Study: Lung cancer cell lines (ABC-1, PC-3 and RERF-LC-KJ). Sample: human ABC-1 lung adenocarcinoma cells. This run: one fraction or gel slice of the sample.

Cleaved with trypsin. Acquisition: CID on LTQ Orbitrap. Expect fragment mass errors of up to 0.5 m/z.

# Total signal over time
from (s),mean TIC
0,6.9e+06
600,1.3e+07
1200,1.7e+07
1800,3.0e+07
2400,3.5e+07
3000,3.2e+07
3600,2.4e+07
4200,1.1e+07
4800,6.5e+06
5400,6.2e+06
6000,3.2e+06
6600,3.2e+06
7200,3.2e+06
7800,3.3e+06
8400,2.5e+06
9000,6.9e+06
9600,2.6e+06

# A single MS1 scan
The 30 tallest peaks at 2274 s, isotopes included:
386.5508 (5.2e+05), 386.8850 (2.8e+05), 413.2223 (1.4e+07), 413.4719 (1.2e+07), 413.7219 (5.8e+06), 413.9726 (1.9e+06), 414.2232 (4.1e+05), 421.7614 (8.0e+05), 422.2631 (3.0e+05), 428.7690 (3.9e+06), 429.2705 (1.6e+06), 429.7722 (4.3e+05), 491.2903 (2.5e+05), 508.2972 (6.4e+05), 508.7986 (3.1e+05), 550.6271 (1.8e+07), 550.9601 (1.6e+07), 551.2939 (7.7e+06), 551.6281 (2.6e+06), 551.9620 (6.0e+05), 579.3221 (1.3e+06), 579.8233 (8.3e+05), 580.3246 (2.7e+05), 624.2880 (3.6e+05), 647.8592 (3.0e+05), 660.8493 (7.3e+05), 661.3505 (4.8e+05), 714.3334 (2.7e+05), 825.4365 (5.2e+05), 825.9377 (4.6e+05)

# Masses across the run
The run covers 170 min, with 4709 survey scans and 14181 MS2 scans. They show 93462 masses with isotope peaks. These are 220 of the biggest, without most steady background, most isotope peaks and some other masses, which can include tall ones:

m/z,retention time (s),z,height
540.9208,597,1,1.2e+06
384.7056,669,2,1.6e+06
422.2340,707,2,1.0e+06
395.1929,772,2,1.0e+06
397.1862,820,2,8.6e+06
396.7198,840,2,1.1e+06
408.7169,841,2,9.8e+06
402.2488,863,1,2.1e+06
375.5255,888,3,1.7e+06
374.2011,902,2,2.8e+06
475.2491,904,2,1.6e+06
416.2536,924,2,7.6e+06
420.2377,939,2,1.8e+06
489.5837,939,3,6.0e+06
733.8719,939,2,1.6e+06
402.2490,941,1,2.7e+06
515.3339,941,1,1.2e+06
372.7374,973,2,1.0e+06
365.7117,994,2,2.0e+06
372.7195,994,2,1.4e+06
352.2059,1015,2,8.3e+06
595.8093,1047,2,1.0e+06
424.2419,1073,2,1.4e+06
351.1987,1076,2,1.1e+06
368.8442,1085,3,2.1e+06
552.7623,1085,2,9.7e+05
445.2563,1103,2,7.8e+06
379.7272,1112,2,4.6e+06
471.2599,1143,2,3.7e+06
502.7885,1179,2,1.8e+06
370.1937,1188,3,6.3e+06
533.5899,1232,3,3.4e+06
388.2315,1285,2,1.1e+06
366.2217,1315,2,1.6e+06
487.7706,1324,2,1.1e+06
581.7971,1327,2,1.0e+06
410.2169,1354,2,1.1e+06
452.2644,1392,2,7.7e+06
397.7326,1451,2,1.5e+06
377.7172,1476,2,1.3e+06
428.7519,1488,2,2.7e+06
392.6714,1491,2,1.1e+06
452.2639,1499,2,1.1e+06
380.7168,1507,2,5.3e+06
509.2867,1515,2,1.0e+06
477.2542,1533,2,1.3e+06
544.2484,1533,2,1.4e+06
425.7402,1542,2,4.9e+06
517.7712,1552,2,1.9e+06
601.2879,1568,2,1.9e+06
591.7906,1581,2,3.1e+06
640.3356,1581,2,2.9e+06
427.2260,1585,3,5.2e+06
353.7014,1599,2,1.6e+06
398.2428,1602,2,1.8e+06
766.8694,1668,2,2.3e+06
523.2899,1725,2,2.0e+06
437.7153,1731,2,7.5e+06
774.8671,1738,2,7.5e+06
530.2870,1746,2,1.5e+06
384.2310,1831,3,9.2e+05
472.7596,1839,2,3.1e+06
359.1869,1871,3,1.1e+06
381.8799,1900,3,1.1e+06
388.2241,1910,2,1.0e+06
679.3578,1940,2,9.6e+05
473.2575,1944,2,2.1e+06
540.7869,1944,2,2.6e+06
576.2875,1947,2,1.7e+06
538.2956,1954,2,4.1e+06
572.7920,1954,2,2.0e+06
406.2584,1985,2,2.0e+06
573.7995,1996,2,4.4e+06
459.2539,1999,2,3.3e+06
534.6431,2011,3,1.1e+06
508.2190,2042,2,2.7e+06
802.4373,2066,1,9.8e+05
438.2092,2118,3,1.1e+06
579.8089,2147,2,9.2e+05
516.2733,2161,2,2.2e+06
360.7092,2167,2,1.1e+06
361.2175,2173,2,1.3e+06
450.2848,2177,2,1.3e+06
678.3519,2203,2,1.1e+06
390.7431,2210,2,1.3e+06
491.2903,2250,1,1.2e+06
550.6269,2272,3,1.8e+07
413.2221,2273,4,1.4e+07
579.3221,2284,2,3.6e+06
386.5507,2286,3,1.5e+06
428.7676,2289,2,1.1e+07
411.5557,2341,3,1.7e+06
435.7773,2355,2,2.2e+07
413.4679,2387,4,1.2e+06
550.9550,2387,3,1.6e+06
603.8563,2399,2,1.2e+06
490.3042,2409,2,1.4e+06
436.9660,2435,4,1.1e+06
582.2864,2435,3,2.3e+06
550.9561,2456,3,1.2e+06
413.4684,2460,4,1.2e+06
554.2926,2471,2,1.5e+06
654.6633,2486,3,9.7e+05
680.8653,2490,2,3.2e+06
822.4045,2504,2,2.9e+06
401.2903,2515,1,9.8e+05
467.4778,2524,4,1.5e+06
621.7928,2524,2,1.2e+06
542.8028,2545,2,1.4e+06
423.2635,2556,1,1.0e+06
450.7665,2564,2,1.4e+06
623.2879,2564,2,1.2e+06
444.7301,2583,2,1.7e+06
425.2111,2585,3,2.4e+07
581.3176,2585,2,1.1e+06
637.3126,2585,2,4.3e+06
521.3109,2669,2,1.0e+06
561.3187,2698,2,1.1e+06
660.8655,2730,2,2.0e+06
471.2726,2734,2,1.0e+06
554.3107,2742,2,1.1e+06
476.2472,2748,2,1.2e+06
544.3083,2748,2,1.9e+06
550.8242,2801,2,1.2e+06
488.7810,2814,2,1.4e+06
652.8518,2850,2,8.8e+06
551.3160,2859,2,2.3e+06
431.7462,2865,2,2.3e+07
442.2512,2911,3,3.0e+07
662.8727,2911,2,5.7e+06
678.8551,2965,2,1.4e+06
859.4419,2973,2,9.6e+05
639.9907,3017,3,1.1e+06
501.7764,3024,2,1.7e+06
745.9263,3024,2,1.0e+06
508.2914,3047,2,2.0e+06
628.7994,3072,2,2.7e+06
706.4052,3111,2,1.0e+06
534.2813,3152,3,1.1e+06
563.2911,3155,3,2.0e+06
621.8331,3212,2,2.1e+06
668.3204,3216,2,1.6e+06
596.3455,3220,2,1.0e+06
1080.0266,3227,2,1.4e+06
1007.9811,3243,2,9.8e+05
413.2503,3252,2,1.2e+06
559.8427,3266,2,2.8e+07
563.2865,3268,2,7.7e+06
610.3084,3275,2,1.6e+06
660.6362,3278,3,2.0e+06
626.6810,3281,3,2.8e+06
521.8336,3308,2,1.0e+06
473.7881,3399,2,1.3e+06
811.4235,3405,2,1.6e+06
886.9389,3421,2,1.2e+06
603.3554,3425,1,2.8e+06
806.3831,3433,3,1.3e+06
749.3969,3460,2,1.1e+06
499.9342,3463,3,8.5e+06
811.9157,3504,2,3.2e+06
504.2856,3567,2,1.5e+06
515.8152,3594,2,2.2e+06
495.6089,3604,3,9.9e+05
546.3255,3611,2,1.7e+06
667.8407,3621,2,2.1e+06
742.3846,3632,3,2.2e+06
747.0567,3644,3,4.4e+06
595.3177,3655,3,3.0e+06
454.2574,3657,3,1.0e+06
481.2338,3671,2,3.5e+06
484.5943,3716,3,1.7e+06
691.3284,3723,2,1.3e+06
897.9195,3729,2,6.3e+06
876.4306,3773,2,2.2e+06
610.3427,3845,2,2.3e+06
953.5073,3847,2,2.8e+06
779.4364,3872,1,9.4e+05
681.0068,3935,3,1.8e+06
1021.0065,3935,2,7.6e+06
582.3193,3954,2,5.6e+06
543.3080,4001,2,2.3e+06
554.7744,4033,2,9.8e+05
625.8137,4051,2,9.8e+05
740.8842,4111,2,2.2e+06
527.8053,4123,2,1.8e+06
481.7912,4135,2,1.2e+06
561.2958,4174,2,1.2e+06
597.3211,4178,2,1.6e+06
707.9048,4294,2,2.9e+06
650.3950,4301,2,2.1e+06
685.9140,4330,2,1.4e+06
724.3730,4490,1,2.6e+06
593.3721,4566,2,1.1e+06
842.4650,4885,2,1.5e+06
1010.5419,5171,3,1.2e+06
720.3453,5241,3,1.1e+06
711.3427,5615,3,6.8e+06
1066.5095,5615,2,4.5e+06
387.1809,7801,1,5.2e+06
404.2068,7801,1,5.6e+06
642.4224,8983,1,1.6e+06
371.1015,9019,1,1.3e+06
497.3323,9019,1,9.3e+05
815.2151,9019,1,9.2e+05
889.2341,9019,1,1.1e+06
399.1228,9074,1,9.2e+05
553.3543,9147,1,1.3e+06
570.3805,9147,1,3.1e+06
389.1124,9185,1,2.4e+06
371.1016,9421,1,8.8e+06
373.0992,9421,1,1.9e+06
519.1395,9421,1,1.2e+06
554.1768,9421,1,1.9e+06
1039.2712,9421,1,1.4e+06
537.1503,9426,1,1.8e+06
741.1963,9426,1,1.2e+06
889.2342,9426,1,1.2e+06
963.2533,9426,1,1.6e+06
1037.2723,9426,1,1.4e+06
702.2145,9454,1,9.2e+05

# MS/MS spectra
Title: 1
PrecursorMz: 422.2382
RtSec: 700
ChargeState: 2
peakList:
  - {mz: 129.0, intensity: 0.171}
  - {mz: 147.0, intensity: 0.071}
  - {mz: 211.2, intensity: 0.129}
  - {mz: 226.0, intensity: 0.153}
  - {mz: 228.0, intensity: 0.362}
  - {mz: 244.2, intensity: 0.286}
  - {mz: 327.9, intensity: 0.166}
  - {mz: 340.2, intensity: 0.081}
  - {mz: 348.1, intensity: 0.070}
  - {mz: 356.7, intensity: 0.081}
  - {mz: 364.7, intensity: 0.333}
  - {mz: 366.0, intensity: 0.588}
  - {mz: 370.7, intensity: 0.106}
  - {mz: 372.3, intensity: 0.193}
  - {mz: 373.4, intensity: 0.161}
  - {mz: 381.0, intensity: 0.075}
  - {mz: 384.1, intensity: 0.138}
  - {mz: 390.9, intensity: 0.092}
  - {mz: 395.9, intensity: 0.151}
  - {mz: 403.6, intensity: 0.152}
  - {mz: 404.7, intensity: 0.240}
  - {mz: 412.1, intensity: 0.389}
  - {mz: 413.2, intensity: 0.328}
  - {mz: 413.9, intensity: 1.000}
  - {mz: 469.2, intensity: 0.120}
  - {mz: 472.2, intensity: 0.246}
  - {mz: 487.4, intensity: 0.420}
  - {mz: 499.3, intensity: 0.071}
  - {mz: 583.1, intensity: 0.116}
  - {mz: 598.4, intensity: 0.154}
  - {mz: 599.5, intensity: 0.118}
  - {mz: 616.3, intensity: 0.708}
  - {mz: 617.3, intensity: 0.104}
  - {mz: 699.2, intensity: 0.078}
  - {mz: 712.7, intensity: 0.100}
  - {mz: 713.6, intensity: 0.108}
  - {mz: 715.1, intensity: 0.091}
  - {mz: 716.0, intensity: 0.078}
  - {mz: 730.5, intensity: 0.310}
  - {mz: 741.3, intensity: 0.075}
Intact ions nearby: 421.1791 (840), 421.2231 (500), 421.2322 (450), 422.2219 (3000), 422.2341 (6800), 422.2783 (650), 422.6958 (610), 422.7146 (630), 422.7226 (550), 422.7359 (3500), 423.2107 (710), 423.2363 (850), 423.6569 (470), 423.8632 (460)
Labelled peaks:
y(1) +K 147.0
y(2) +P 244.2
y(3) +K 372.3
y(4) +D 487.4
y(5) +E 616.3
y(6) +N 730.5
y(6)^2 366.0
b(2) +LN 228.0
b(4) +ED 472.2
y(1)-18 129.0
y(5)-18 598.4
b(2)-17 211.2
b(3)-17 340.2
y(5)+i 617.3
Suggested sequence: LNEDKPK
Confidence: 90%

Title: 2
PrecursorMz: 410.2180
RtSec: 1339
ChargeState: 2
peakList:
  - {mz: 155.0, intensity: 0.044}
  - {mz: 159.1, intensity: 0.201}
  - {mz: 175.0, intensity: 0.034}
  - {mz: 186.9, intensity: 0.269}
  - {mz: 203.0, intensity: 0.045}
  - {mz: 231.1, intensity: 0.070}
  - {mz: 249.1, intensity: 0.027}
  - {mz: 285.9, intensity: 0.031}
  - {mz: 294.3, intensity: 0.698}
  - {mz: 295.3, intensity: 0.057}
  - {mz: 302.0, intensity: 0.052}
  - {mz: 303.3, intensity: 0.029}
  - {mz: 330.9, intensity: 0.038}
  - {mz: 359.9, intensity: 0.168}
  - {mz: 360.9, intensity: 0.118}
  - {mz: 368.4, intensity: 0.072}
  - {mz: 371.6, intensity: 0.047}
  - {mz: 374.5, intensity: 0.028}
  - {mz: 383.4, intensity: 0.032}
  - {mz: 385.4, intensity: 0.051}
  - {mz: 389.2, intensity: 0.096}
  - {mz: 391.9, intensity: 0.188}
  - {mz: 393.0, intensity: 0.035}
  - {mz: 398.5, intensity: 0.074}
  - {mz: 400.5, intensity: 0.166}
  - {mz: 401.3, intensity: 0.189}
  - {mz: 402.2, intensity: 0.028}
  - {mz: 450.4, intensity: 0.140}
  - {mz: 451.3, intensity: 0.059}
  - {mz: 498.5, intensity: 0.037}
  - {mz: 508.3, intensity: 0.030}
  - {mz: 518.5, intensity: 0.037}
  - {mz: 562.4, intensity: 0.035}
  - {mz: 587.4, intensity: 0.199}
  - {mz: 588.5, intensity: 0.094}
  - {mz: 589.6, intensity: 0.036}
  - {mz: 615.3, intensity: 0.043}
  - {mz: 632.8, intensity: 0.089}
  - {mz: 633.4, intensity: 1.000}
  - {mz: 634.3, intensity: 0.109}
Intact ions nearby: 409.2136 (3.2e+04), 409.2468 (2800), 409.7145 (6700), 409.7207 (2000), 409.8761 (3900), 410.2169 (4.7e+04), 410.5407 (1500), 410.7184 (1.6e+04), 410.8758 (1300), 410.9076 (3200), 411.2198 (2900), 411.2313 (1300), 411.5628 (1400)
Labelled peaks:
y(1) +R 175.0
y(3) +TL 389.2
y(5) +DE 633.4
b(2) +SV 186.9
b(3) +D 302.0
y(5)-18 615.3
a(2) 159.1
parent-18^2 401.3
y(5)+i 634.3
Suggested sequence: SVDETLR
Confidence: 90%

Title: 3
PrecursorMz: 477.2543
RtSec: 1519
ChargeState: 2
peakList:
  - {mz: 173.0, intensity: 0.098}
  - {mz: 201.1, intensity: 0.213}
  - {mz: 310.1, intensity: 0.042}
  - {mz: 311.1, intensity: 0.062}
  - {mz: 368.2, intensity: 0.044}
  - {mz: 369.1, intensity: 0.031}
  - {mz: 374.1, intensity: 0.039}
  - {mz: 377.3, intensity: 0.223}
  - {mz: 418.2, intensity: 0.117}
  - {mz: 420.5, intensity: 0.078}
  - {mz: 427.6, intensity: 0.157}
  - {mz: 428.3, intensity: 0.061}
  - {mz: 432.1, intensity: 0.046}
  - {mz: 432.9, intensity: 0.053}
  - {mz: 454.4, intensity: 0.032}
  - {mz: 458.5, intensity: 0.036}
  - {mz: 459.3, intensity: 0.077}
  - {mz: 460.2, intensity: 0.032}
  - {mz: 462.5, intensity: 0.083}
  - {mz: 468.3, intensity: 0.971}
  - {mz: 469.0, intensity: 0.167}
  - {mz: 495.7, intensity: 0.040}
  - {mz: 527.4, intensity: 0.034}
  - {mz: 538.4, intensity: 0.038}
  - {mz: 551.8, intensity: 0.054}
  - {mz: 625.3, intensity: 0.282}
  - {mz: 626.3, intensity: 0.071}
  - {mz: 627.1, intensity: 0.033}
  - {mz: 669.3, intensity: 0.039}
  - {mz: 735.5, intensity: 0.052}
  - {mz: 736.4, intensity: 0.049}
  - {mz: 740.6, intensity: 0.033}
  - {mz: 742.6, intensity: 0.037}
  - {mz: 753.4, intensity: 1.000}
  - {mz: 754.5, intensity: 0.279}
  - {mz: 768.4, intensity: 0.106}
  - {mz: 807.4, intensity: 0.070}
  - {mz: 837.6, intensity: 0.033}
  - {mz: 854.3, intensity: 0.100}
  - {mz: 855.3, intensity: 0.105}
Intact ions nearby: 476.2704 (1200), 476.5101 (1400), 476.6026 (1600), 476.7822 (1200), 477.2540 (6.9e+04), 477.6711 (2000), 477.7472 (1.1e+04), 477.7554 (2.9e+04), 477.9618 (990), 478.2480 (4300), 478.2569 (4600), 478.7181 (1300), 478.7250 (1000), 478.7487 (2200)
Labelled peaks:
y(2) +YK 310.1
y(5) +SDL 625.3
y(6) +Q 753.4
y(6)^2 377.3
y(7) +T 854.3
y(7)^2 427.6
b(2) +VT 201.1
b(7) 807.4
b(3)-18 311.1
a(2) 173.0
parent-18^2 468.3
y(6)+i 754.5
Suggested sequence: VTQSDLYK
Confidence: 99%

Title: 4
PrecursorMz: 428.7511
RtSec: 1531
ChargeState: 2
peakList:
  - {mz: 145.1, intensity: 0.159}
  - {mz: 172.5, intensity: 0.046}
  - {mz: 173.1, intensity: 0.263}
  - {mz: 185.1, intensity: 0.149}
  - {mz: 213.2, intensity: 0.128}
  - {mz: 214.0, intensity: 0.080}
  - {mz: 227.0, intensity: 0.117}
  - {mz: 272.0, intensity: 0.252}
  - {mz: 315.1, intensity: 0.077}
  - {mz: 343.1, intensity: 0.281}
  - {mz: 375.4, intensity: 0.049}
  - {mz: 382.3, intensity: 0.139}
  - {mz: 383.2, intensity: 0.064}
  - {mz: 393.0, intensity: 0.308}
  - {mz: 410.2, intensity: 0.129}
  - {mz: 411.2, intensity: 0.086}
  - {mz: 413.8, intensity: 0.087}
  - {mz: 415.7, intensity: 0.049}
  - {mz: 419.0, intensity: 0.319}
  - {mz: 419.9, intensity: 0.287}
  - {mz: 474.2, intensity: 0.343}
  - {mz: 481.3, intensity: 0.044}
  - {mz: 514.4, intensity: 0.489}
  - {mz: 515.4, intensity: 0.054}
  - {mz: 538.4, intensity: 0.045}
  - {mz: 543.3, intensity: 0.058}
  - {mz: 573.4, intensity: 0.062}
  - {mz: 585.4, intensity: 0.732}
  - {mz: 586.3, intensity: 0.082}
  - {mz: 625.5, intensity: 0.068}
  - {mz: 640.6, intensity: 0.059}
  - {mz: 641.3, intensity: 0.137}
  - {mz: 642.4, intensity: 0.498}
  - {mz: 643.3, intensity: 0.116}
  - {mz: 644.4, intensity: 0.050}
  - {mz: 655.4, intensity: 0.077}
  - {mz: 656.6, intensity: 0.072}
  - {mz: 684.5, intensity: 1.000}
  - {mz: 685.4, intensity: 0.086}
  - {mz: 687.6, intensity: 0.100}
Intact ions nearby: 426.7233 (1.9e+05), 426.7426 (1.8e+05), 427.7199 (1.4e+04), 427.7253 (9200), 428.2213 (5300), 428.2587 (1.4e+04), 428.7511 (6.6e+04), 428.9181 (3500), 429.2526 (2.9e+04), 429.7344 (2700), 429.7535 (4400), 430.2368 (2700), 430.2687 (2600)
Labelled peaks:
y(4) 514.4
y(5) +A 585.4
y(6) +V 684.5
b(2) +TA 173.1
b(3) +V 272.0
a(2) 145.1
b(4) or y(6)^2 343.1
y(4)+i 515.4
y(5)+i 586.3
y(6)+i 685.4
Suggested sequence: TAVAPIER
Confidence: 90%

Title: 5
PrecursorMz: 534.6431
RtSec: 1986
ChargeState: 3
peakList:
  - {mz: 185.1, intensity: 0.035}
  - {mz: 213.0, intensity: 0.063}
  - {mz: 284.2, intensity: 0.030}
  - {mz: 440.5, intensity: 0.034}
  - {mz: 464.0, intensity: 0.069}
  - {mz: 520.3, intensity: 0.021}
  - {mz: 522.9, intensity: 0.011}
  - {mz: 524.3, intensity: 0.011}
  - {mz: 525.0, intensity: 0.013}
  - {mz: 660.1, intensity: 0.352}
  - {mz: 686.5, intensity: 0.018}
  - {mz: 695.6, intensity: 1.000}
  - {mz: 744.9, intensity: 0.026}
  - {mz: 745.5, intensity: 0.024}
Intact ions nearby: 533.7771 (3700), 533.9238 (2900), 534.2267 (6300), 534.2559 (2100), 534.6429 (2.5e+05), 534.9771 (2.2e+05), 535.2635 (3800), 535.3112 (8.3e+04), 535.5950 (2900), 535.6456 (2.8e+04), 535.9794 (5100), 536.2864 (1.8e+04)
Labelled peaks:
y(12)^2 660.1
y(13)^2 +A 695.6
y(13)^3 464.0
y(14)^2 +V 744.9
b(2) +IV 213.0
b(3) +A 284.2
a(2) 185.1
Suggested sequence: IVAPISDSPKPPPQR
Confidence: 60%

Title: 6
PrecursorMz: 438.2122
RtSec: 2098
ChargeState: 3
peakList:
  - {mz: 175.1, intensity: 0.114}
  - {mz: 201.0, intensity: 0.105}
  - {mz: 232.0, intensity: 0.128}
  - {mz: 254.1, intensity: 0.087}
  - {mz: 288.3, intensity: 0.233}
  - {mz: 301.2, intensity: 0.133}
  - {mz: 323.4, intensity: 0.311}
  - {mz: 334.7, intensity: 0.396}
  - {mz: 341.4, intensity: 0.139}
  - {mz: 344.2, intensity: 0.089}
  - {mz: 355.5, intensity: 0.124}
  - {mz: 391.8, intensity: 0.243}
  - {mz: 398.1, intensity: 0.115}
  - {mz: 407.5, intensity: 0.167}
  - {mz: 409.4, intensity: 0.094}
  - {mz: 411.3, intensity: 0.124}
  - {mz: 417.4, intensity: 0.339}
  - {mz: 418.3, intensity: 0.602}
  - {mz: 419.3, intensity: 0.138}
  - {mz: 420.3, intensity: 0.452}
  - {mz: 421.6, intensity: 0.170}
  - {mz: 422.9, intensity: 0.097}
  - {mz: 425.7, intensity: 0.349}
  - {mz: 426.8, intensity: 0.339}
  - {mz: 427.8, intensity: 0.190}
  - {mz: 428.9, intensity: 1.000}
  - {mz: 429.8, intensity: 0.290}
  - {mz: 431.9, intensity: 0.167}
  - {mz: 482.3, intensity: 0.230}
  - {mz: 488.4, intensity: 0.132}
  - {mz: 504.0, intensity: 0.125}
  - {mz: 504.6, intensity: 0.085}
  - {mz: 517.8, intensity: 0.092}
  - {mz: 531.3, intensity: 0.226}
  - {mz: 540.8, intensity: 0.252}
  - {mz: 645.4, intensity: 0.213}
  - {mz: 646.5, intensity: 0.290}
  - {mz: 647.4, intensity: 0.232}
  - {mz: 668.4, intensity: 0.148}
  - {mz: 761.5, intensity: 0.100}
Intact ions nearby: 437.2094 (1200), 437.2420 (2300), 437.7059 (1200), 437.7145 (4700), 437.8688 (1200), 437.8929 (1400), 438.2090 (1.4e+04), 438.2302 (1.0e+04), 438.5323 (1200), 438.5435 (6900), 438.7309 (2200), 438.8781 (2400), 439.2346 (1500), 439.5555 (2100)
Labelled peaks:
y(1) +R 175.1
y(3) +EN 418.3
y(4) +L 531.3
y(5) +N 645.4
y(5)^2 323.4
b(4) 411.3
b(5) +A 482.3
b(6) +W 668.4
b(6)^2 334.7
b(7)^2 +N 391.8
b(9)-18^2 504.0
y(3)+i 419.3
Suggested sequence: HGESAWNLENR
Confidence: 90%

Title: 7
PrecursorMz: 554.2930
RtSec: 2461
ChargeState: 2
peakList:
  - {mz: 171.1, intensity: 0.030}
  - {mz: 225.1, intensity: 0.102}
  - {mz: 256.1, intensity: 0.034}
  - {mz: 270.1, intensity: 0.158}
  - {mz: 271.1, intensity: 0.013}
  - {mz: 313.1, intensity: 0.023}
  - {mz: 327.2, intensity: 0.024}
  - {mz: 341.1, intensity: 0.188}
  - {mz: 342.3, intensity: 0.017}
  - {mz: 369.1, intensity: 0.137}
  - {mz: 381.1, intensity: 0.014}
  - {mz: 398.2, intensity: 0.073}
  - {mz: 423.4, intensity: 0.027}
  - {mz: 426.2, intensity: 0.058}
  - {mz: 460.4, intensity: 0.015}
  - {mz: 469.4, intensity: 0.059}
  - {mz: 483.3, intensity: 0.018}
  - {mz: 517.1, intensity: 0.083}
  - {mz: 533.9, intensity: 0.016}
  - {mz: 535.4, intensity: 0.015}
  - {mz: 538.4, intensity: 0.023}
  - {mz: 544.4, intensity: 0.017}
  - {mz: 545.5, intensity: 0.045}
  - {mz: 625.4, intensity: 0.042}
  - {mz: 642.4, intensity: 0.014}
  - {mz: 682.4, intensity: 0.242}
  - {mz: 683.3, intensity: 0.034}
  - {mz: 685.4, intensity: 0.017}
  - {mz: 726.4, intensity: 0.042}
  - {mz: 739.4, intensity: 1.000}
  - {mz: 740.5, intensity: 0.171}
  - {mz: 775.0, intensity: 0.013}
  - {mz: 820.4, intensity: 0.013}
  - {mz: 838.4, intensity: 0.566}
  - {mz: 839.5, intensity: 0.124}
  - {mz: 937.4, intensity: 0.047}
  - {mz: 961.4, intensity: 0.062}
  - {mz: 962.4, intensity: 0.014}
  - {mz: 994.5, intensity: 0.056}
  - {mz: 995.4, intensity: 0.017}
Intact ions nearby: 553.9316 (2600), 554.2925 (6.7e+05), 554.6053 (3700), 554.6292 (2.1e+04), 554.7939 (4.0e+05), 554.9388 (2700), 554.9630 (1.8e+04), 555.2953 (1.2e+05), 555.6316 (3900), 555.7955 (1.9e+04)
Labelled peaks:
y(3) +FEK 423.4
y(4) +D 538.4
y(5) +S 625.4
y(5)^2 313.1
y(6) +G 682.4
y(7) +G 739.4
y(8) +V 838.4
y(9) +V 937.4
y(9)^2 469.4
y(10) +G 994.5
b(2) +IG 171.1
b(3) +V 270.1
b(4) +V 369.1
b(5) +G 426.2
b(6) +G 483.3
b(8) +SD 685.4
b(10) +FE 961.4
a(4) 341.1
a(5) 398.2
parent-18^2 545.5
y(6)+i 683.3
y(7)+i 740.5
y(8)+i 839.5
b(10)+i 962.4
y(10)+i 995.4
Suggested sequence: IGVVGGSDFEK
Confidence: 99%

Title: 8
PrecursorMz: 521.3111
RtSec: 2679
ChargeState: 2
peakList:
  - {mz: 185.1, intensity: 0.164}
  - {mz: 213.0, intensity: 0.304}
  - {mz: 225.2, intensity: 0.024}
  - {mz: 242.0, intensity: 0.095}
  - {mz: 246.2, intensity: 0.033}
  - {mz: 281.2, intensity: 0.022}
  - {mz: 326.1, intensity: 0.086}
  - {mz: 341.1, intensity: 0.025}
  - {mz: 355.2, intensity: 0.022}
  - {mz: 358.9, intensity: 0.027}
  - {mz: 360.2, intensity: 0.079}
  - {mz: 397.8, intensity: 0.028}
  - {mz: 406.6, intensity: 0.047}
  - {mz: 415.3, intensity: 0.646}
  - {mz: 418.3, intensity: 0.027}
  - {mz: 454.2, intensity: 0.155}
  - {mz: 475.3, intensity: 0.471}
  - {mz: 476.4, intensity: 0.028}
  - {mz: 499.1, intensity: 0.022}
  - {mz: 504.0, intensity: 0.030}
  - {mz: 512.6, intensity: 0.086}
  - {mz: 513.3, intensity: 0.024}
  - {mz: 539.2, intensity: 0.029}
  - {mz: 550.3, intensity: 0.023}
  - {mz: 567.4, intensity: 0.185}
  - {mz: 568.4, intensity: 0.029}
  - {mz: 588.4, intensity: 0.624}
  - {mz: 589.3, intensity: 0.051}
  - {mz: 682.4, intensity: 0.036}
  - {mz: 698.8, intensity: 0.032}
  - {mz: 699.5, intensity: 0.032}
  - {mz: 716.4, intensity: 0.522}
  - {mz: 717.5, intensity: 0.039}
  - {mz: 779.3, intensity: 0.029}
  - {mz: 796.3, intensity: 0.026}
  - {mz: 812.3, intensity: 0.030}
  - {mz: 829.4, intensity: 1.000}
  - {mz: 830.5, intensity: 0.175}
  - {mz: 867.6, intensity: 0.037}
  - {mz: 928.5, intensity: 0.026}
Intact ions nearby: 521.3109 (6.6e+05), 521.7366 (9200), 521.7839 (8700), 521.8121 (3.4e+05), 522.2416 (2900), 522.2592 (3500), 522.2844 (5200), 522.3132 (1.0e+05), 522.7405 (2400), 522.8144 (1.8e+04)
Labelled peaks:
y(2) +AR 246.2
y(3) +N 360.2
y(4) +D 475.3
y(5) +I 588.4
y(6) +Q 716.4
y(7) +L 829.4
y(7)^2 415.3
y(8) +V 928.5
b(2) +IV 213.0
b(3) +L 326.1
b(4) +Q 454.2
b(5) +I 567.4
b(6) +D 682.4
b(7) +N 796.3
b(5)-17 550.3
a(2) 185.1
parent-18^2 512.6
y(4)+i 476.4
b(5)+i 568.4
y(5)+i 589.3
y(6)+i 717.5
y(7)+i 830.5
Suggested sequence: IVLQIDNAR
Confidence: 99%

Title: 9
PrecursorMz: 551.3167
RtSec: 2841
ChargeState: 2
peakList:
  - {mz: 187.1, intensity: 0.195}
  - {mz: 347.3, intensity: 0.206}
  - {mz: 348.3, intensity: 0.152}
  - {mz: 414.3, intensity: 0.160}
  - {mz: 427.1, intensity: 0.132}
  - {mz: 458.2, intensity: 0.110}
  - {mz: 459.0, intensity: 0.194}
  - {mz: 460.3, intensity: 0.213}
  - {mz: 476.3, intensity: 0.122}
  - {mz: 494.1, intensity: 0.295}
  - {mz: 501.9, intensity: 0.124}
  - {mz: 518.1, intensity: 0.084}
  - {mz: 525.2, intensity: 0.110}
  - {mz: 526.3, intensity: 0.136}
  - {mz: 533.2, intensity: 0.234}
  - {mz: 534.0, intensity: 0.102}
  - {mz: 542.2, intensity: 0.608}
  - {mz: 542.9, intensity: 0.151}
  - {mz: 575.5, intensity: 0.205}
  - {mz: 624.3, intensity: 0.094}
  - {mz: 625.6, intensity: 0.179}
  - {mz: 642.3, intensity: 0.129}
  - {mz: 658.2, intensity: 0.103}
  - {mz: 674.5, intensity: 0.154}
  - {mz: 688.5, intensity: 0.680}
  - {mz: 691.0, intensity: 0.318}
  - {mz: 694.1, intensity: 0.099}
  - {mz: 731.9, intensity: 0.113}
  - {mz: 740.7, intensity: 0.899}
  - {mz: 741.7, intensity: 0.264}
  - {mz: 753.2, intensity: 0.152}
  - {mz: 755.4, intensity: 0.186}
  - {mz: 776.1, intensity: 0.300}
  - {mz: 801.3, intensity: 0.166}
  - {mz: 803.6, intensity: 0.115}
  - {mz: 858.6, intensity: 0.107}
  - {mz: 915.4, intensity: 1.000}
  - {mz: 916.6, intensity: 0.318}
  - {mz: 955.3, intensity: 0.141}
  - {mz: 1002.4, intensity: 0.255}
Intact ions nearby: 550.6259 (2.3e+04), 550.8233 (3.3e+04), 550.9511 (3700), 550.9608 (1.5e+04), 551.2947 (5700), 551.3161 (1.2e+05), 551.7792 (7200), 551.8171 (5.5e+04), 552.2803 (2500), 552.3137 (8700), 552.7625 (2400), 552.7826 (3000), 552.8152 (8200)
Labelled peaks:
y(3) +AEK 347.3
y(4) +L 460.3
y(6) +EV 688.5
y(7) +L 801.3
y(8) +G 858.6
y(9) +G 915.4
y(9)^2 458.2
y(10) +S 1002.4
y(10)^2 501.9
b(2) +VS 187.1
b(5) +GGL 414.3
b(7) +EV 642.3
b(8) +L 755.4
b(10) +AE 955.3
b(6)-18 525.2
b(7)-18 624.3
parent-18^2 542.2
y(9)+i 916.6
Suggested sequence: VSGGLEVLAEK
Confidence: 99%

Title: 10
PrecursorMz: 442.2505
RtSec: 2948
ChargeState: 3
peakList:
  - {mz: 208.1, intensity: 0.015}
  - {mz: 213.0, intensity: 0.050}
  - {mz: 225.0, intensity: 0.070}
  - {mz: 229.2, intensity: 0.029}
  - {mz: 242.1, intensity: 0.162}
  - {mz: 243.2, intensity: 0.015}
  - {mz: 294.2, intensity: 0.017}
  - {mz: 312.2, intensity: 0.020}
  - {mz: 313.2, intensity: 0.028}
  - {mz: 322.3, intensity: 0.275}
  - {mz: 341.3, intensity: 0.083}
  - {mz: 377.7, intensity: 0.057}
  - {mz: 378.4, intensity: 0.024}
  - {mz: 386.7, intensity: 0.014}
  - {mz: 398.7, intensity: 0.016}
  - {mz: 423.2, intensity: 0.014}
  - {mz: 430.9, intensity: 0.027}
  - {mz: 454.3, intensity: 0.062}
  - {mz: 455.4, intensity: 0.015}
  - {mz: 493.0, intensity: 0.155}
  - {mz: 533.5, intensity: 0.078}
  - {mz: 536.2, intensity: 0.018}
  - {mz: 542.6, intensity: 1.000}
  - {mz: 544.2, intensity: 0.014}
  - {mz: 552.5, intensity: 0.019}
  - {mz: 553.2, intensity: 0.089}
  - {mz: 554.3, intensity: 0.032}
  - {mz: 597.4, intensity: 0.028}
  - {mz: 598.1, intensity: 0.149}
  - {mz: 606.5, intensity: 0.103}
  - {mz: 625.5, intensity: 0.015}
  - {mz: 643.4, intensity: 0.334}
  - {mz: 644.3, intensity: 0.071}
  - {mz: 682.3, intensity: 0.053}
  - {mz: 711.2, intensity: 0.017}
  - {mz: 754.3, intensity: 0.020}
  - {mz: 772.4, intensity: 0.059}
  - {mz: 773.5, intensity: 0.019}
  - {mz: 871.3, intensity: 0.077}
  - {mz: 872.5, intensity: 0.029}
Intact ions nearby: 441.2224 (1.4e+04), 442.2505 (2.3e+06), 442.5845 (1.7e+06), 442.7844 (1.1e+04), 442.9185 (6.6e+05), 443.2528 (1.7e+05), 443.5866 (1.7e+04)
Labelled peaks:
y(5) 643.4
y(5)^2 322.3
y(6) +E 772.4
y(7) +V 871.3
y(8)^2 +L 493.0
y(9)^2 +V 542.6
y(10)^2 +Q 606.5
b(2) +IQ 242.1
b(3) +V 341.3
b(4) +L 454.3
b(5) +V 553.2
b(6) +E 682.3
y(6)-18^2 377.7
y(10)-18^2 597.4
y(10)-17^2 598.1
b(2)-17 225.0
b(4)+i 455.4
b(5)+i 554.3
y(5)+i 644.3
y(6)+i 773.5
y(7)+i 872.5
Suggested sequence: IQVLVEPDHFK
Confidence: 99%

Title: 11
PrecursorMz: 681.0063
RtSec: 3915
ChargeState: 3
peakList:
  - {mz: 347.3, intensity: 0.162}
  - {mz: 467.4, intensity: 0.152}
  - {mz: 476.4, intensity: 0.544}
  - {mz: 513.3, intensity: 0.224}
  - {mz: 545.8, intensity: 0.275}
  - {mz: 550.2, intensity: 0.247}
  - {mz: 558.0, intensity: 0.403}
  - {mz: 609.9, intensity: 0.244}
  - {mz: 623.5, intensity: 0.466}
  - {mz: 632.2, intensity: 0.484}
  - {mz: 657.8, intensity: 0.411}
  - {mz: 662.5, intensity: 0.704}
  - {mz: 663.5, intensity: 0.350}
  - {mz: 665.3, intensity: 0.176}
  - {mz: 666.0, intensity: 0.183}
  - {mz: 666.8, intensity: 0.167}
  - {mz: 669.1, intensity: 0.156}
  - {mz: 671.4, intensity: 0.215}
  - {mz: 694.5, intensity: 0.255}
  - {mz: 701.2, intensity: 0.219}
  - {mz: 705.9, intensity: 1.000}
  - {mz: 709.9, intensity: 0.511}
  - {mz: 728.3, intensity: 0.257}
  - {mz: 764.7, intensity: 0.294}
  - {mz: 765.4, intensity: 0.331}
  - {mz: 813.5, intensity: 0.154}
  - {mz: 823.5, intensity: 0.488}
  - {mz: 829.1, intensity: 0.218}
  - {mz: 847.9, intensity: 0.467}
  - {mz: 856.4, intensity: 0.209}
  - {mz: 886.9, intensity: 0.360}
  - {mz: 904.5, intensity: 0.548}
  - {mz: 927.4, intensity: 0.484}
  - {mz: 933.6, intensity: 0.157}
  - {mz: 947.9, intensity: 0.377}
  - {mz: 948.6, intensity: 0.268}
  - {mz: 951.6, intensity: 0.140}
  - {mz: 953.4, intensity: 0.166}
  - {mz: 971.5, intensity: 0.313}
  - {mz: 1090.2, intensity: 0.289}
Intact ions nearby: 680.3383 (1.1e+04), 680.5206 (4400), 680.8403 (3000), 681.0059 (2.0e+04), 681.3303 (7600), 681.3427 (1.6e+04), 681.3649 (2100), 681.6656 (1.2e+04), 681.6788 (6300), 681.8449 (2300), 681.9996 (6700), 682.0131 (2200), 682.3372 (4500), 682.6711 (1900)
Labelled peaks:
y(3) +ISK 347.3
y(4) +E 476.4
y(5) +F 623.5
y(6) +A 694.5
y(7) +E 823.5
y(8) +Q 951.6
y(9)^2 +Y 558.0
y(11)^2 +QA 657.8
y(14)^2 +QSQ 829.1
y(15)^2 +D 886.9
b(5) 513.3
b(7) +SQ 728.3
b(8) +Q 856.4
b(9) +A 927.4
b(10)^2 +Y 545.8
b(11)^2 +Q 609.9
b(13)^2 +EA 709.9
b(15)^2 +FE 847.9
b(16)^2 +I 904.5
b(17)^2 +S 947.9
y(8)-18 933.6
b(12)-18^2 665.3
b(13)-18^2 701.2
Suggested sequence: GIVDQSQQAYQEAFEISK
Confidence: 99%

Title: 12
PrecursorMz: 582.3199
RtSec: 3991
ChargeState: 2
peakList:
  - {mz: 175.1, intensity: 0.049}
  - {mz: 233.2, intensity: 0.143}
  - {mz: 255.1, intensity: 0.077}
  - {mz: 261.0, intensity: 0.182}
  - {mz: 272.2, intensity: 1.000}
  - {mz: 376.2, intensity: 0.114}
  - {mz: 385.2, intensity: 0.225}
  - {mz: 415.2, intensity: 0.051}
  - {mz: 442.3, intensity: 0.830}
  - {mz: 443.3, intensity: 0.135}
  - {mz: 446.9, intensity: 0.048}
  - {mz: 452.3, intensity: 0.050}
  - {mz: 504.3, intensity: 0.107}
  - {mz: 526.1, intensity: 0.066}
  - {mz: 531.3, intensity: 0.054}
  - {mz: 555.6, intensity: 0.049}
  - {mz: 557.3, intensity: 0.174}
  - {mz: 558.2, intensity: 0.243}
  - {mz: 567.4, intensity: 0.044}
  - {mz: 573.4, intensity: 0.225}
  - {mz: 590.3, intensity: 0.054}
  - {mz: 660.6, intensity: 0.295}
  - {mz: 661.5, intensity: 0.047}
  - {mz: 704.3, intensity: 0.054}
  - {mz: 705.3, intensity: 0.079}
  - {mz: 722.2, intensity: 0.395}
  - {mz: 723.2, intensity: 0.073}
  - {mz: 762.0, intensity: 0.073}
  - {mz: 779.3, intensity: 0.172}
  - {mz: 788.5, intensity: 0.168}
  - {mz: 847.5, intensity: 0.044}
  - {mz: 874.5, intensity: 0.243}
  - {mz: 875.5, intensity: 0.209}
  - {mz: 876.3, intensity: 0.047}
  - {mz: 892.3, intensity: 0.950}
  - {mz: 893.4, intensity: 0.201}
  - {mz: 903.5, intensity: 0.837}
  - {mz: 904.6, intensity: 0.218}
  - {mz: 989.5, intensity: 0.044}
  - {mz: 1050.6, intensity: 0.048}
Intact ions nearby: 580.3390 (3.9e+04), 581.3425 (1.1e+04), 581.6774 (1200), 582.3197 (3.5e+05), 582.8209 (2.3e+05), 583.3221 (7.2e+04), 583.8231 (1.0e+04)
Labelled peaks:
y(1) +R 175.1
y(2) +P 272.2
y(3) +L 385.2
y(4) +G 442.3
y(6) +AF 660.6
y(7) +Q 788.5
y(8) +D 903.5
y(8)^2 452.3
y(9) +F 1050.6
y(9)^2 526.1
b(2) +LF 261.0
b(3) +D 376.2
b(4) +Q 504.3
b(6) +AF 722.2
b(7) +G 779.3
b(8) +L 892.3
b(9) +P 989.5
y(2)-17 255.1
b(5)-18 557.3
b(5)-17 558.2
b(6)-18 704.3
b(6)-17 705.3
b(8)-18 874.5
a(2) 233.2
parent-18^2 573.4
y(4)+i 443.3
y(6)+i 661.5
b(6)+i 723.2
b(8)+i 893.4
y(8)+i 904.6
Suggested sequence: LFDQAFGLPR
Confidence: 99%

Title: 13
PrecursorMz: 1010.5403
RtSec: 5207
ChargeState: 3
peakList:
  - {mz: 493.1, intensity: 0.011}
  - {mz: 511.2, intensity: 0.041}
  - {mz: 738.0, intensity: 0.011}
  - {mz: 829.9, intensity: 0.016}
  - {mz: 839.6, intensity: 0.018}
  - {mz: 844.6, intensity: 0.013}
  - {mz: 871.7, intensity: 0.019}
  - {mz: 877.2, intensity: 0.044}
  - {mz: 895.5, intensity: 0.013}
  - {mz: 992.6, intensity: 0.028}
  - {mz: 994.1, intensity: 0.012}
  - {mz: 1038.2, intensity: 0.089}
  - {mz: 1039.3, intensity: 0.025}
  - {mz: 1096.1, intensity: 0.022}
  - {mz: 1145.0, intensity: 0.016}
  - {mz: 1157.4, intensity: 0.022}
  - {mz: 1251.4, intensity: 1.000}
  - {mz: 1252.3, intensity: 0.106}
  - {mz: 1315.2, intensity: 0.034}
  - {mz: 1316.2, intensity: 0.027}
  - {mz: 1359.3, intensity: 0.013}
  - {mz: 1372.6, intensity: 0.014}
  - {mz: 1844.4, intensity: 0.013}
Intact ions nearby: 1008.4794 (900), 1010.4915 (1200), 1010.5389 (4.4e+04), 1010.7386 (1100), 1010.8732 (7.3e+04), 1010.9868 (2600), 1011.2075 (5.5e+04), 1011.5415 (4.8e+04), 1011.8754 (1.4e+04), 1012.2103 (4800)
Labelled peaks:
y(20)^2 1038.2
y(21)^2 +D 1096.1
y(24)^2 +PDV 1251.4
y(25)^2 +Q 1315.2
y(25)^3 877.2
b(5)-18 511.2
Suggested sequence: ELASQPDVDGFLVGGASLKPEFVDIINAK
Confidence: 60%

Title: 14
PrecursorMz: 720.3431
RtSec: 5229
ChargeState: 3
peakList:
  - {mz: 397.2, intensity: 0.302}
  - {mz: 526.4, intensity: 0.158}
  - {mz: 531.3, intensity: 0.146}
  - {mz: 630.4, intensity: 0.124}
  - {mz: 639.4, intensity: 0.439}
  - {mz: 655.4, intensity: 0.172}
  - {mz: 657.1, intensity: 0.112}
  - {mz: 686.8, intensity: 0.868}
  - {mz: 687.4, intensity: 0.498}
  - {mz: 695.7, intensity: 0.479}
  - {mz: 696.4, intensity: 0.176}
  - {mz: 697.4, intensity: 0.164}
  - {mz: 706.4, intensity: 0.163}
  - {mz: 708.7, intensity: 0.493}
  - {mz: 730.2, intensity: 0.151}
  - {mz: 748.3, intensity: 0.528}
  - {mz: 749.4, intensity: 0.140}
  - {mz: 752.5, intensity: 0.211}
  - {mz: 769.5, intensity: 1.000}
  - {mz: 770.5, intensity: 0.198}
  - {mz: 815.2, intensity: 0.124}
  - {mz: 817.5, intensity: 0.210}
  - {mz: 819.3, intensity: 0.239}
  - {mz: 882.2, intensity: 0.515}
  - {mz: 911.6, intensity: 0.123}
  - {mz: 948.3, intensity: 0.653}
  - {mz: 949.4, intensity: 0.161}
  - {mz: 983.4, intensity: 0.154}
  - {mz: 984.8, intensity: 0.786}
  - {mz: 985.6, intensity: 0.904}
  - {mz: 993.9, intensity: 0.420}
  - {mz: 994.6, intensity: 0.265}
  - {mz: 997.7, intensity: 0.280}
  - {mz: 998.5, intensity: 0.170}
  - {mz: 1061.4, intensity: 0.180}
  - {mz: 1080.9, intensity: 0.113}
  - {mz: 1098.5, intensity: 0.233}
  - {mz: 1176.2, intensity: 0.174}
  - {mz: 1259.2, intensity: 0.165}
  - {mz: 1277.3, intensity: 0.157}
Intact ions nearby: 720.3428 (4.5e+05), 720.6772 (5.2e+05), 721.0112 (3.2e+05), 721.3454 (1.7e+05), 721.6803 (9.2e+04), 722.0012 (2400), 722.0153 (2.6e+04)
Labelled peaks:
y(3) +SYK 397.2
y(4) +E 526.4
y(5) +E 655.4
y(6) +N 769.5
y(8) +TL 983.4
y(9) +D 1098.5
y(12)^2 +AEL 706.4
y(17)^2 993.9
b(7) 748.3
b(8) +A 819.3
b(9) +E 948.3
b(10) +L 1061.4
b(10)^2 531.3
b(12)^2 +DT 639.4
b(13)^2 +L 695.7
b(15)^2 +NE 817.5
b(12)-18^2 630.4
b(13)-18^2 686.8
b(16)^2 or y(7) 882.2
b(7)+i 749.4
y(6)+i 770.5
b(9)+i 949.4
Suggested sequence: TAFDEAIAELDTLNEESYK
Confidence: 99%

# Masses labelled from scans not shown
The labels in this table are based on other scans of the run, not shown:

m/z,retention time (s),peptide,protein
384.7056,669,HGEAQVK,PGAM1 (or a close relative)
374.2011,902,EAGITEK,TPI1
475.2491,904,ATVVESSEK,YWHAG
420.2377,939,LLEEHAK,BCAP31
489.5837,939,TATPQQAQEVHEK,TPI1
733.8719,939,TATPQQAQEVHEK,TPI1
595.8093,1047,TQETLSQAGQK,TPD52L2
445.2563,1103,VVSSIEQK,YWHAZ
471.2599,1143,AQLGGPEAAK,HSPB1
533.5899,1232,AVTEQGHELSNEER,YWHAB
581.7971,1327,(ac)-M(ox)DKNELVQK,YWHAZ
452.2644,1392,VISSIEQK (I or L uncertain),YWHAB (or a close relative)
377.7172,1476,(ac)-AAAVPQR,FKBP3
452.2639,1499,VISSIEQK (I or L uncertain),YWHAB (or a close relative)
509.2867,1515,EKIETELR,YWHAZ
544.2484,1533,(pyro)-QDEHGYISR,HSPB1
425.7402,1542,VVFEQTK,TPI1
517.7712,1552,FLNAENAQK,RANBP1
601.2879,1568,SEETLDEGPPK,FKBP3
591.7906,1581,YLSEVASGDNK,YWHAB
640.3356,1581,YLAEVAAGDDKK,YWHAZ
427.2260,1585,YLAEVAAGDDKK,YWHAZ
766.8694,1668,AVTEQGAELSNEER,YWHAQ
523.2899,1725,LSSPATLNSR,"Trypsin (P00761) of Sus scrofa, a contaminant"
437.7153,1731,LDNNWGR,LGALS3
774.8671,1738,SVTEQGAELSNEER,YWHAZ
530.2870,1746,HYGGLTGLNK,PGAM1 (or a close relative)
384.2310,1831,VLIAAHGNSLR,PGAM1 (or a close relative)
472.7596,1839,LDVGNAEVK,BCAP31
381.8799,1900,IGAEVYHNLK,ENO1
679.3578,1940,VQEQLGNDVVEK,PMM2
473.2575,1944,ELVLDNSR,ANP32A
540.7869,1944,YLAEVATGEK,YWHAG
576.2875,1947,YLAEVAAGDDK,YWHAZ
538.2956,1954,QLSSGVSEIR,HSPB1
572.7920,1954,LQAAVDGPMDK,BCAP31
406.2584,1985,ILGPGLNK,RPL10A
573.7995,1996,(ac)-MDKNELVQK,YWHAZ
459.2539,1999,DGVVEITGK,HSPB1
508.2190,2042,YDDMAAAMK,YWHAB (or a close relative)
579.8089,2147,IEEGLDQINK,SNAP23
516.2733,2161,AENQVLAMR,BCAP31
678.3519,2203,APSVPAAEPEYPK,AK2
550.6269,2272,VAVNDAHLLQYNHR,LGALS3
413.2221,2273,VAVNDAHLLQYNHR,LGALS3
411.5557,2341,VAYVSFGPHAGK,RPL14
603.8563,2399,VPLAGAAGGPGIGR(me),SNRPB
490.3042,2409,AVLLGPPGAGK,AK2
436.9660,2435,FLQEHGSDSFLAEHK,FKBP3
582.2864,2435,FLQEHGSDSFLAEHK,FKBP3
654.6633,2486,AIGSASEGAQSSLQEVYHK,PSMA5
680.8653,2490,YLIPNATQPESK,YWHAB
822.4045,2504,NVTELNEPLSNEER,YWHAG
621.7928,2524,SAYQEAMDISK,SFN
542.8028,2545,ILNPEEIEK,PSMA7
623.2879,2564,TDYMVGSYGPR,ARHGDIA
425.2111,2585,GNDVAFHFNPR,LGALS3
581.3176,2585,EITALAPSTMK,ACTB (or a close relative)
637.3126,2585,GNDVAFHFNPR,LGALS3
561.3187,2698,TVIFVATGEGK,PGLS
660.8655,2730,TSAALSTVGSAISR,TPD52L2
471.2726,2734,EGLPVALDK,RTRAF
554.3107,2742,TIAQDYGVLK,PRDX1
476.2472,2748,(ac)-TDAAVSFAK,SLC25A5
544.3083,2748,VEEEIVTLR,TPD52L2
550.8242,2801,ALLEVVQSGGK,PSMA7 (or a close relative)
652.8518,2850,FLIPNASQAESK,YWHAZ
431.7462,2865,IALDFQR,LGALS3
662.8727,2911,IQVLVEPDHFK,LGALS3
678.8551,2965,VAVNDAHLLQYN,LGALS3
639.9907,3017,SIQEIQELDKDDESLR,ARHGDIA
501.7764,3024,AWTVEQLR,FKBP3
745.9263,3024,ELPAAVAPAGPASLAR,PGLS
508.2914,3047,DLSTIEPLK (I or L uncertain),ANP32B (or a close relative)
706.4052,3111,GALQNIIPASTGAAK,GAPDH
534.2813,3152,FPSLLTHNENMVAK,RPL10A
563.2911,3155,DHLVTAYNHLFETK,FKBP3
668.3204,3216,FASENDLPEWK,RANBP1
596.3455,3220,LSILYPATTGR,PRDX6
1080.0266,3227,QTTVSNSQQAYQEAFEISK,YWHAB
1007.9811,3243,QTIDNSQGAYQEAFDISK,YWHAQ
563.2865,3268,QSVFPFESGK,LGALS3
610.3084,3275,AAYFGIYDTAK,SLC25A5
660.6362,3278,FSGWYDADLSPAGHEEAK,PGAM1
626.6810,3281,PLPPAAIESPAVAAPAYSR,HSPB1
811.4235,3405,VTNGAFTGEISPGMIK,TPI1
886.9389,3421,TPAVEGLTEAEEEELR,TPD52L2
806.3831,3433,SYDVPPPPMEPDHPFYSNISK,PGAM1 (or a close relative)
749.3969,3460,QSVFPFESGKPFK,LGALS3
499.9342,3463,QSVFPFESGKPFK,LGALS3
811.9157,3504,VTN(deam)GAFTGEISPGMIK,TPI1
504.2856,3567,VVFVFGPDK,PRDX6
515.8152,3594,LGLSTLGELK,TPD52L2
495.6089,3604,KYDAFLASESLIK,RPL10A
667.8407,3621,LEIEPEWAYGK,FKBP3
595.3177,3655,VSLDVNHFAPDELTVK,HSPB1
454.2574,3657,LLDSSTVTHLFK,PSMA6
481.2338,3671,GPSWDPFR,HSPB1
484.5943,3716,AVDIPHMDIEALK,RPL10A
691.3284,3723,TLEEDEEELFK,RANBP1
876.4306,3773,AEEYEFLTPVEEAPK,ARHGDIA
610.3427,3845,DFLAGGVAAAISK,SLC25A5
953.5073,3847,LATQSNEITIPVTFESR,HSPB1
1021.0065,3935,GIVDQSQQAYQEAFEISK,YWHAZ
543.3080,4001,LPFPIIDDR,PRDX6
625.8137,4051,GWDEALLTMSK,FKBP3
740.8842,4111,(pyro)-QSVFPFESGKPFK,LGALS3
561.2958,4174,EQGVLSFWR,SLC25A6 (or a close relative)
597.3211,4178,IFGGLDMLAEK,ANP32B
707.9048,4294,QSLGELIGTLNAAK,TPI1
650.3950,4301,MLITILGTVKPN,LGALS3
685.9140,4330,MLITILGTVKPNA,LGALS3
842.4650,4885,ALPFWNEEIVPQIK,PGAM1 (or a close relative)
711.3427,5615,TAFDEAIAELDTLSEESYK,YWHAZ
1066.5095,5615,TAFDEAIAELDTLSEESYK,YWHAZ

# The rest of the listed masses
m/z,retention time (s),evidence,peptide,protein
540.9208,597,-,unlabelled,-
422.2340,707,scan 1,LNEDKPK,FKBP3
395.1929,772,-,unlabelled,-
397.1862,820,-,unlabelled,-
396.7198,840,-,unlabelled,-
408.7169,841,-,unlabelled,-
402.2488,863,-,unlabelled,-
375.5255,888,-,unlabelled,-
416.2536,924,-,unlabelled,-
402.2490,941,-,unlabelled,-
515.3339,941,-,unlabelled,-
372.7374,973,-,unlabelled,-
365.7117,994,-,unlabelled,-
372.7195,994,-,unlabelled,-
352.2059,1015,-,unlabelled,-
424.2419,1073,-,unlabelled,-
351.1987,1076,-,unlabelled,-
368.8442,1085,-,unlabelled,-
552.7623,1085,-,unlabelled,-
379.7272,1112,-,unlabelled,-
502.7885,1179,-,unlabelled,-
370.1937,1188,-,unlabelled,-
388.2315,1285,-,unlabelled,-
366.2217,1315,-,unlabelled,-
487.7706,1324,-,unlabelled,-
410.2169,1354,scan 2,SVDETLR,PRDX1 (or a close relative)
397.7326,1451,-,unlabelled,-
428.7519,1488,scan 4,TAVAPIER,SLC25A6 (or a close relative)
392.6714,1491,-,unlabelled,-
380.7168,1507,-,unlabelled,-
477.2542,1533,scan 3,VTQSDLYK,TPD52L2
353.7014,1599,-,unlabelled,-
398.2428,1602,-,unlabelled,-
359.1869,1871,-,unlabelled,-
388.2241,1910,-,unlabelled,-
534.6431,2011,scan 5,IVAPISDSPKPPPQR (uncertain),"PGLS, if the peptide is right"
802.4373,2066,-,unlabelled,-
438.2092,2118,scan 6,HGESAWNLENR,PGAM1
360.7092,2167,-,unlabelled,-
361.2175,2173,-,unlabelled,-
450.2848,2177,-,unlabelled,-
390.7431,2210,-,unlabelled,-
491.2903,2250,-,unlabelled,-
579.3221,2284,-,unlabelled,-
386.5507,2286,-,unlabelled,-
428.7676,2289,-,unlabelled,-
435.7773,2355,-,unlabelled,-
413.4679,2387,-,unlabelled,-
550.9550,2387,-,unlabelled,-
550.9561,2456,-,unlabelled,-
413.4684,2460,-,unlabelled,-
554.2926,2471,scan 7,IGVVGGSDFEK,PMM2
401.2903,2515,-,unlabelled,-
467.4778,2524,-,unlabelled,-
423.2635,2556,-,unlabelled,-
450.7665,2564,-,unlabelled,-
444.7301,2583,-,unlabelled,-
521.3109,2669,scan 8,IVLQIDNAR,KRT19 (or a close relative)
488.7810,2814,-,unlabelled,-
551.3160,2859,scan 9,VSGGLEVLAEK,ANP32A (or a close relative)
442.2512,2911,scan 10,IQVLVEPDHFK,LGALS3
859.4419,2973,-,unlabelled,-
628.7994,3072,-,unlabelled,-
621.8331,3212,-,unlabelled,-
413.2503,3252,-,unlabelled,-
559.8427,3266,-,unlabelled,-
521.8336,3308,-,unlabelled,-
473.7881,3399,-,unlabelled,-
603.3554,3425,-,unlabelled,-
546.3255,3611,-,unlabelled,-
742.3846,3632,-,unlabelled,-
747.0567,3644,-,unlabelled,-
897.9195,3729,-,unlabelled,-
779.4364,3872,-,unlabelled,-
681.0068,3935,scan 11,GIVDQSQQAYQEAFEISK,YWHAZ
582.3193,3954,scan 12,LFDQAFGLPR,HSPB1
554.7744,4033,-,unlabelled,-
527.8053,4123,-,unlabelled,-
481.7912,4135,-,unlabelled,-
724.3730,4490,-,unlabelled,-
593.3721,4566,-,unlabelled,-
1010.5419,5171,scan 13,ELASQPDVDGFLVGGASLKPEFVDIINAK (uncertain),"TPI1, if the peptide is right"
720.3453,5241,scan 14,TAFDEAIAELDTLNEESYK,YWHAB
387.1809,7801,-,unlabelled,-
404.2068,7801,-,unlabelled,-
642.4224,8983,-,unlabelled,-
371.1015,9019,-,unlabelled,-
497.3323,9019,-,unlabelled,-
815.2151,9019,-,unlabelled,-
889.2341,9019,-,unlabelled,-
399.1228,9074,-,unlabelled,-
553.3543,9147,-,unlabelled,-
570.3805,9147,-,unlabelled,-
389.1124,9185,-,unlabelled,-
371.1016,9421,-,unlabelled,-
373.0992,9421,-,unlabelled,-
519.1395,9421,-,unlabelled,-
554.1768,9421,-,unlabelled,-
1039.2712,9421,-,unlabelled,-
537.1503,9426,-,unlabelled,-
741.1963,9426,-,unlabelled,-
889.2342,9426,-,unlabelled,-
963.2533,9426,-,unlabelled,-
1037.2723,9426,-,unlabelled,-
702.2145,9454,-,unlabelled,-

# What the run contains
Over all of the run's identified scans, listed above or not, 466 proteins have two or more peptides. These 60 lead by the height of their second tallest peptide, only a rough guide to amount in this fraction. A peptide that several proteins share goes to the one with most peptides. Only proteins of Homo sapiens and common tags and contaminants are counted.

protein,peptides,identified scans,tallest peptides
"Galectin-3 (LGALS3, P17931)",30,367,3.0e+07 2.4e+07 2.3e+07
"14-3-3 protein zeta/delta (YWHAZ, P63104)",25,165,1.5e+07 1.5e+07 8.8e+06
"Triosephosphate isomerase (TPI1, P60174)",25,113,8.8e+06 6.3e+06 4.9e+06
"Heat shock protein beta-1 (HSPB1, P04792)",18,93,5.6e+06 4.1e+06 3.7e+06
"14-3-3 protein beta/alpha (YWHAB, P31946)",10,46,7.7e+06 3.4e+06 3.2e+06
"Trypsin (P00761, Sus scrofa), a common contaminant",9,61,1.2e+07 3.2e+06 2.0e+06
"14-3-3 protein gamma (YWHAG, P61981)",12,30,2.9e+06 2.6e+06 1.8e+06
"B-cell receptor-associated protein 31 (BCAP31, P51572)",15,40,3.1e+06 2.2e+06 2.0e+06
"Peptidyl-prolyl cis-trans isomerase FKBP3 (FKBP3, Q00688)",11,25,2.3e+06 2.1e+06 2.0e+06
"Acidic leucine-rich nuclear phosphoprotein 32 family member A (ANP32A, P39687)",4,5,2.3e+06 2.1e+06 1.8e+04
"Tumor protein D54 (TPD52L2, O43399)",16,40,2.2e+06 2.0e+06 1.9e+06
"Acidic leucine-rich nuclear phosphoprotein 32 family member B (ANP32B, Q92688)",13,35,4.7e+06 2.0e+06 1.6e+06
"Large ribosomal subunit protein uL1 (RPL10A, P62906)",7,13,2.0e+06 1.9e+06 1.7e+06
"14-3-3 protein theta (YWHAQ, P27348)",8,31,2.3e+06 1.7e+06 9.8e+05
"ADP/ATP translocase 3 (SLC25A6, P12236)",19,26,2.7e+06 1.7e+06 1.2e+06
"Phosphoglycerate mutase 1 (PGAM1, P18669)",16,42,2.0e+06 1.6e+06 1.6e+06
"Ran-specific GTPase-activating protein (RANBP1, P43487)",7,10,1.9e+06 1.6e+06 1.3e+06
"ADP/ATP translocase 2 (SLC25A5, P05141)",4,10,2.3e+06 1.6e+06 1.2e+06
"Peroxiredoxin-6 (PRDX6, P30041)",15,29,2.3e+06 1.5e+06 1.0e+06
"Hypoxanthine-guanine phosphoribosyltransferase (HPRT1, P00492)",12,26,1.2e+06 1.2e+06 6.3e+05
"Rho GDP-dissociation inhibitor 1 (ARHGDIA, P52565)",9,22,2.2e+06 1.2e+06 1.1e+06
"Proteasome subunit alpha type-7 (PSMA7, O14818)",13,19,1.4e+06 1.2e+06 7.5e+05
"Peroxiredoxin-1 (PRDX1, Q06830)",11,17,1.5e+06 1.2e+06 1.1e+06
"Large ribosomal subunit protein eL14 (RPL14, P50914)",8,16,1.7e+06 1.2e+06 5.1e+05
"Adenylate kinase 2, mitochondrial (AK2, P54819)",15,28,1.4e+06 1.1e+06 9.4e+05
"6-phosphogluconolactonase (PGLS, O95336)",14,22,1.1e+06 1.1e+06 1.0e+06
"Proteasome subunit alpha type-6 (PSMA6, P60900)",11,21,1.0e+06 1.0e+06 6.7e+05
"Actin, cytoplasmic 1 (ACTB, P60709) (or a close relative)",12,21,1.1e+06 9.9e+05 8.1e+05
"Glyceraldehyde-3-phosphate dehydrogenase (GAPDH, P04406)",15,26,1.0e+06 9.8e+05 5.0e+05
"Phosphomannomutase 2 (PMM2, O15305)",10,17,1.5e+06 9.6e+05 8.2e+05
"14-3-3 protein sigma (SFN, P31947)",11,21,1.2e+06 9.1e+05 4.7e+05
"Ras-related protein Rab-1A (RAB1A, P62820)",13,17,1.0e+06 8.5e+05 2.1e+05
"Elongation factor 1-alpha 1 (EEF1A1, P68104) (or a close relative)",10,12,8.7e+05 8.3e+05 2.5e+05
"RNA transcription, translation and transport factor protein (RTRAF, Q9Y224)",14,22,1.0e+06 8.2e+05 6.5e+05
"Proteasome subunit beta type-7 (PSMB7, Q99436)",9,16,8.6e+05 7.8e+05 6.2e+05
"Keratin, type I cytoskeletal 19 (KRT19, P08727)",27,36,1.0e+06 7.5e+05 7.2e+05
"Endoplasmic reticulum resident protein 29 (ERP29, P30040)",11,25,1.6e+06 7.1e+05 6.5e+05
"28 kDa heat- and acid-stable phosphoprotein (PDAP1, Q13442)",8,13,7.7e+05 7.1e+05 5.5e+05
"Synaptosomal-associated protein 23 (SNAP23, O00161)",10,22,9.2e+05 7.0e+05 6.7e+05
"sn-1-specific diacylglycerol lipase ABHD11 (ABHD11, Q8NFV4)",13,22,7.3e+05 6.7e+05 6.1e+05
"Cathepsin D (CTSD, P07339)",10,19,6.7e+05 6.3e+05 6.0e+05
"Calpain small subunit 1 (CAPNS1, P04632)",7,17,9.2e+05 6.3e+05 5.6e+05
"14-3-3 protein eta (YWHAH, Q04917)",8,17,7.7e+05 6.1e+05 6.1e+05
"Proteasome subunit alpha type-3 (PSMA3, P25788)",9,13,6.5e+05 6.0e+05 5.0e+05
"Eukaryotic translation initiation factor 6 (EIF6, P56537)",7,9,7.6e+05 6.0e+05 4.7e+05
"Small ribosomal subunit protein eS4, X isoform (RPS4X, P62701)",12,15,6.7e+05 5.9e+05 4.4e+05
"Peroxiredoxin-4 (PRDX4, Q13162)",11,14,7.0e+05 5.9e+05 4.6e+05
"Protein-L-isoaspartate(D-aspartate) O-methyltransferase (PCMT1, P22061)",11,18,7.3e+05 5.7e+05 3.7e+05
"Prohibitin 1 (PHB1, P35232)",17,19,6.2e+05 5.3e+05 5.0e+05
"Translin (TSN, Q15631)",11,16,6.4e+05 5.2e+05 4.2e+05
"Small ribosomal subunit protein eS8 (RPS8, P62241)",5,8,6.3e+05 5.2e+05 2.9e+05
"GTP-binding nuclear protein Ran (RAN, P62826)",6,6,6.7e+05 5.2e+05 3.6e+05
"Alpha-enolase (ENO1, P06733)",16,31,1.1e+06 5.0e+05 4.6e+05
"Cleavage and polyadenylation specificity factor subunit 5 (NUDT21, O43809)",11,15,5.5e+05 5.0e+05 4.1e+05
"Proteasome subunit alpha type-5 (PSMA5, P28066)",10,13,9.7e+05 5.0e+05 4.9e+05
"Peroxiredoxin-2 (PRDX2, P32119)",7,10,5.3e+05 5.0e+05 4.6e+05
"Ras-related protein Ral-B (RALB, P11234)",8,11,7.4e+05 4.9e+05 2.3e+05
"Ras-related protein Rab-27A (RAB27A, P51159)",10,16,3.0e+06 4.8e+05 2.8e+05
"Large ribosomal subunit protein eL13 (RPL13, P26373)",7,8,4.9e+05 4.8e+05 4.7e+05
"Hydroxyacylglutathione hydrolase, mitochondrial (HAGH, Q16775)",10,15,5.6e+05 4.7e+05 3.1e+05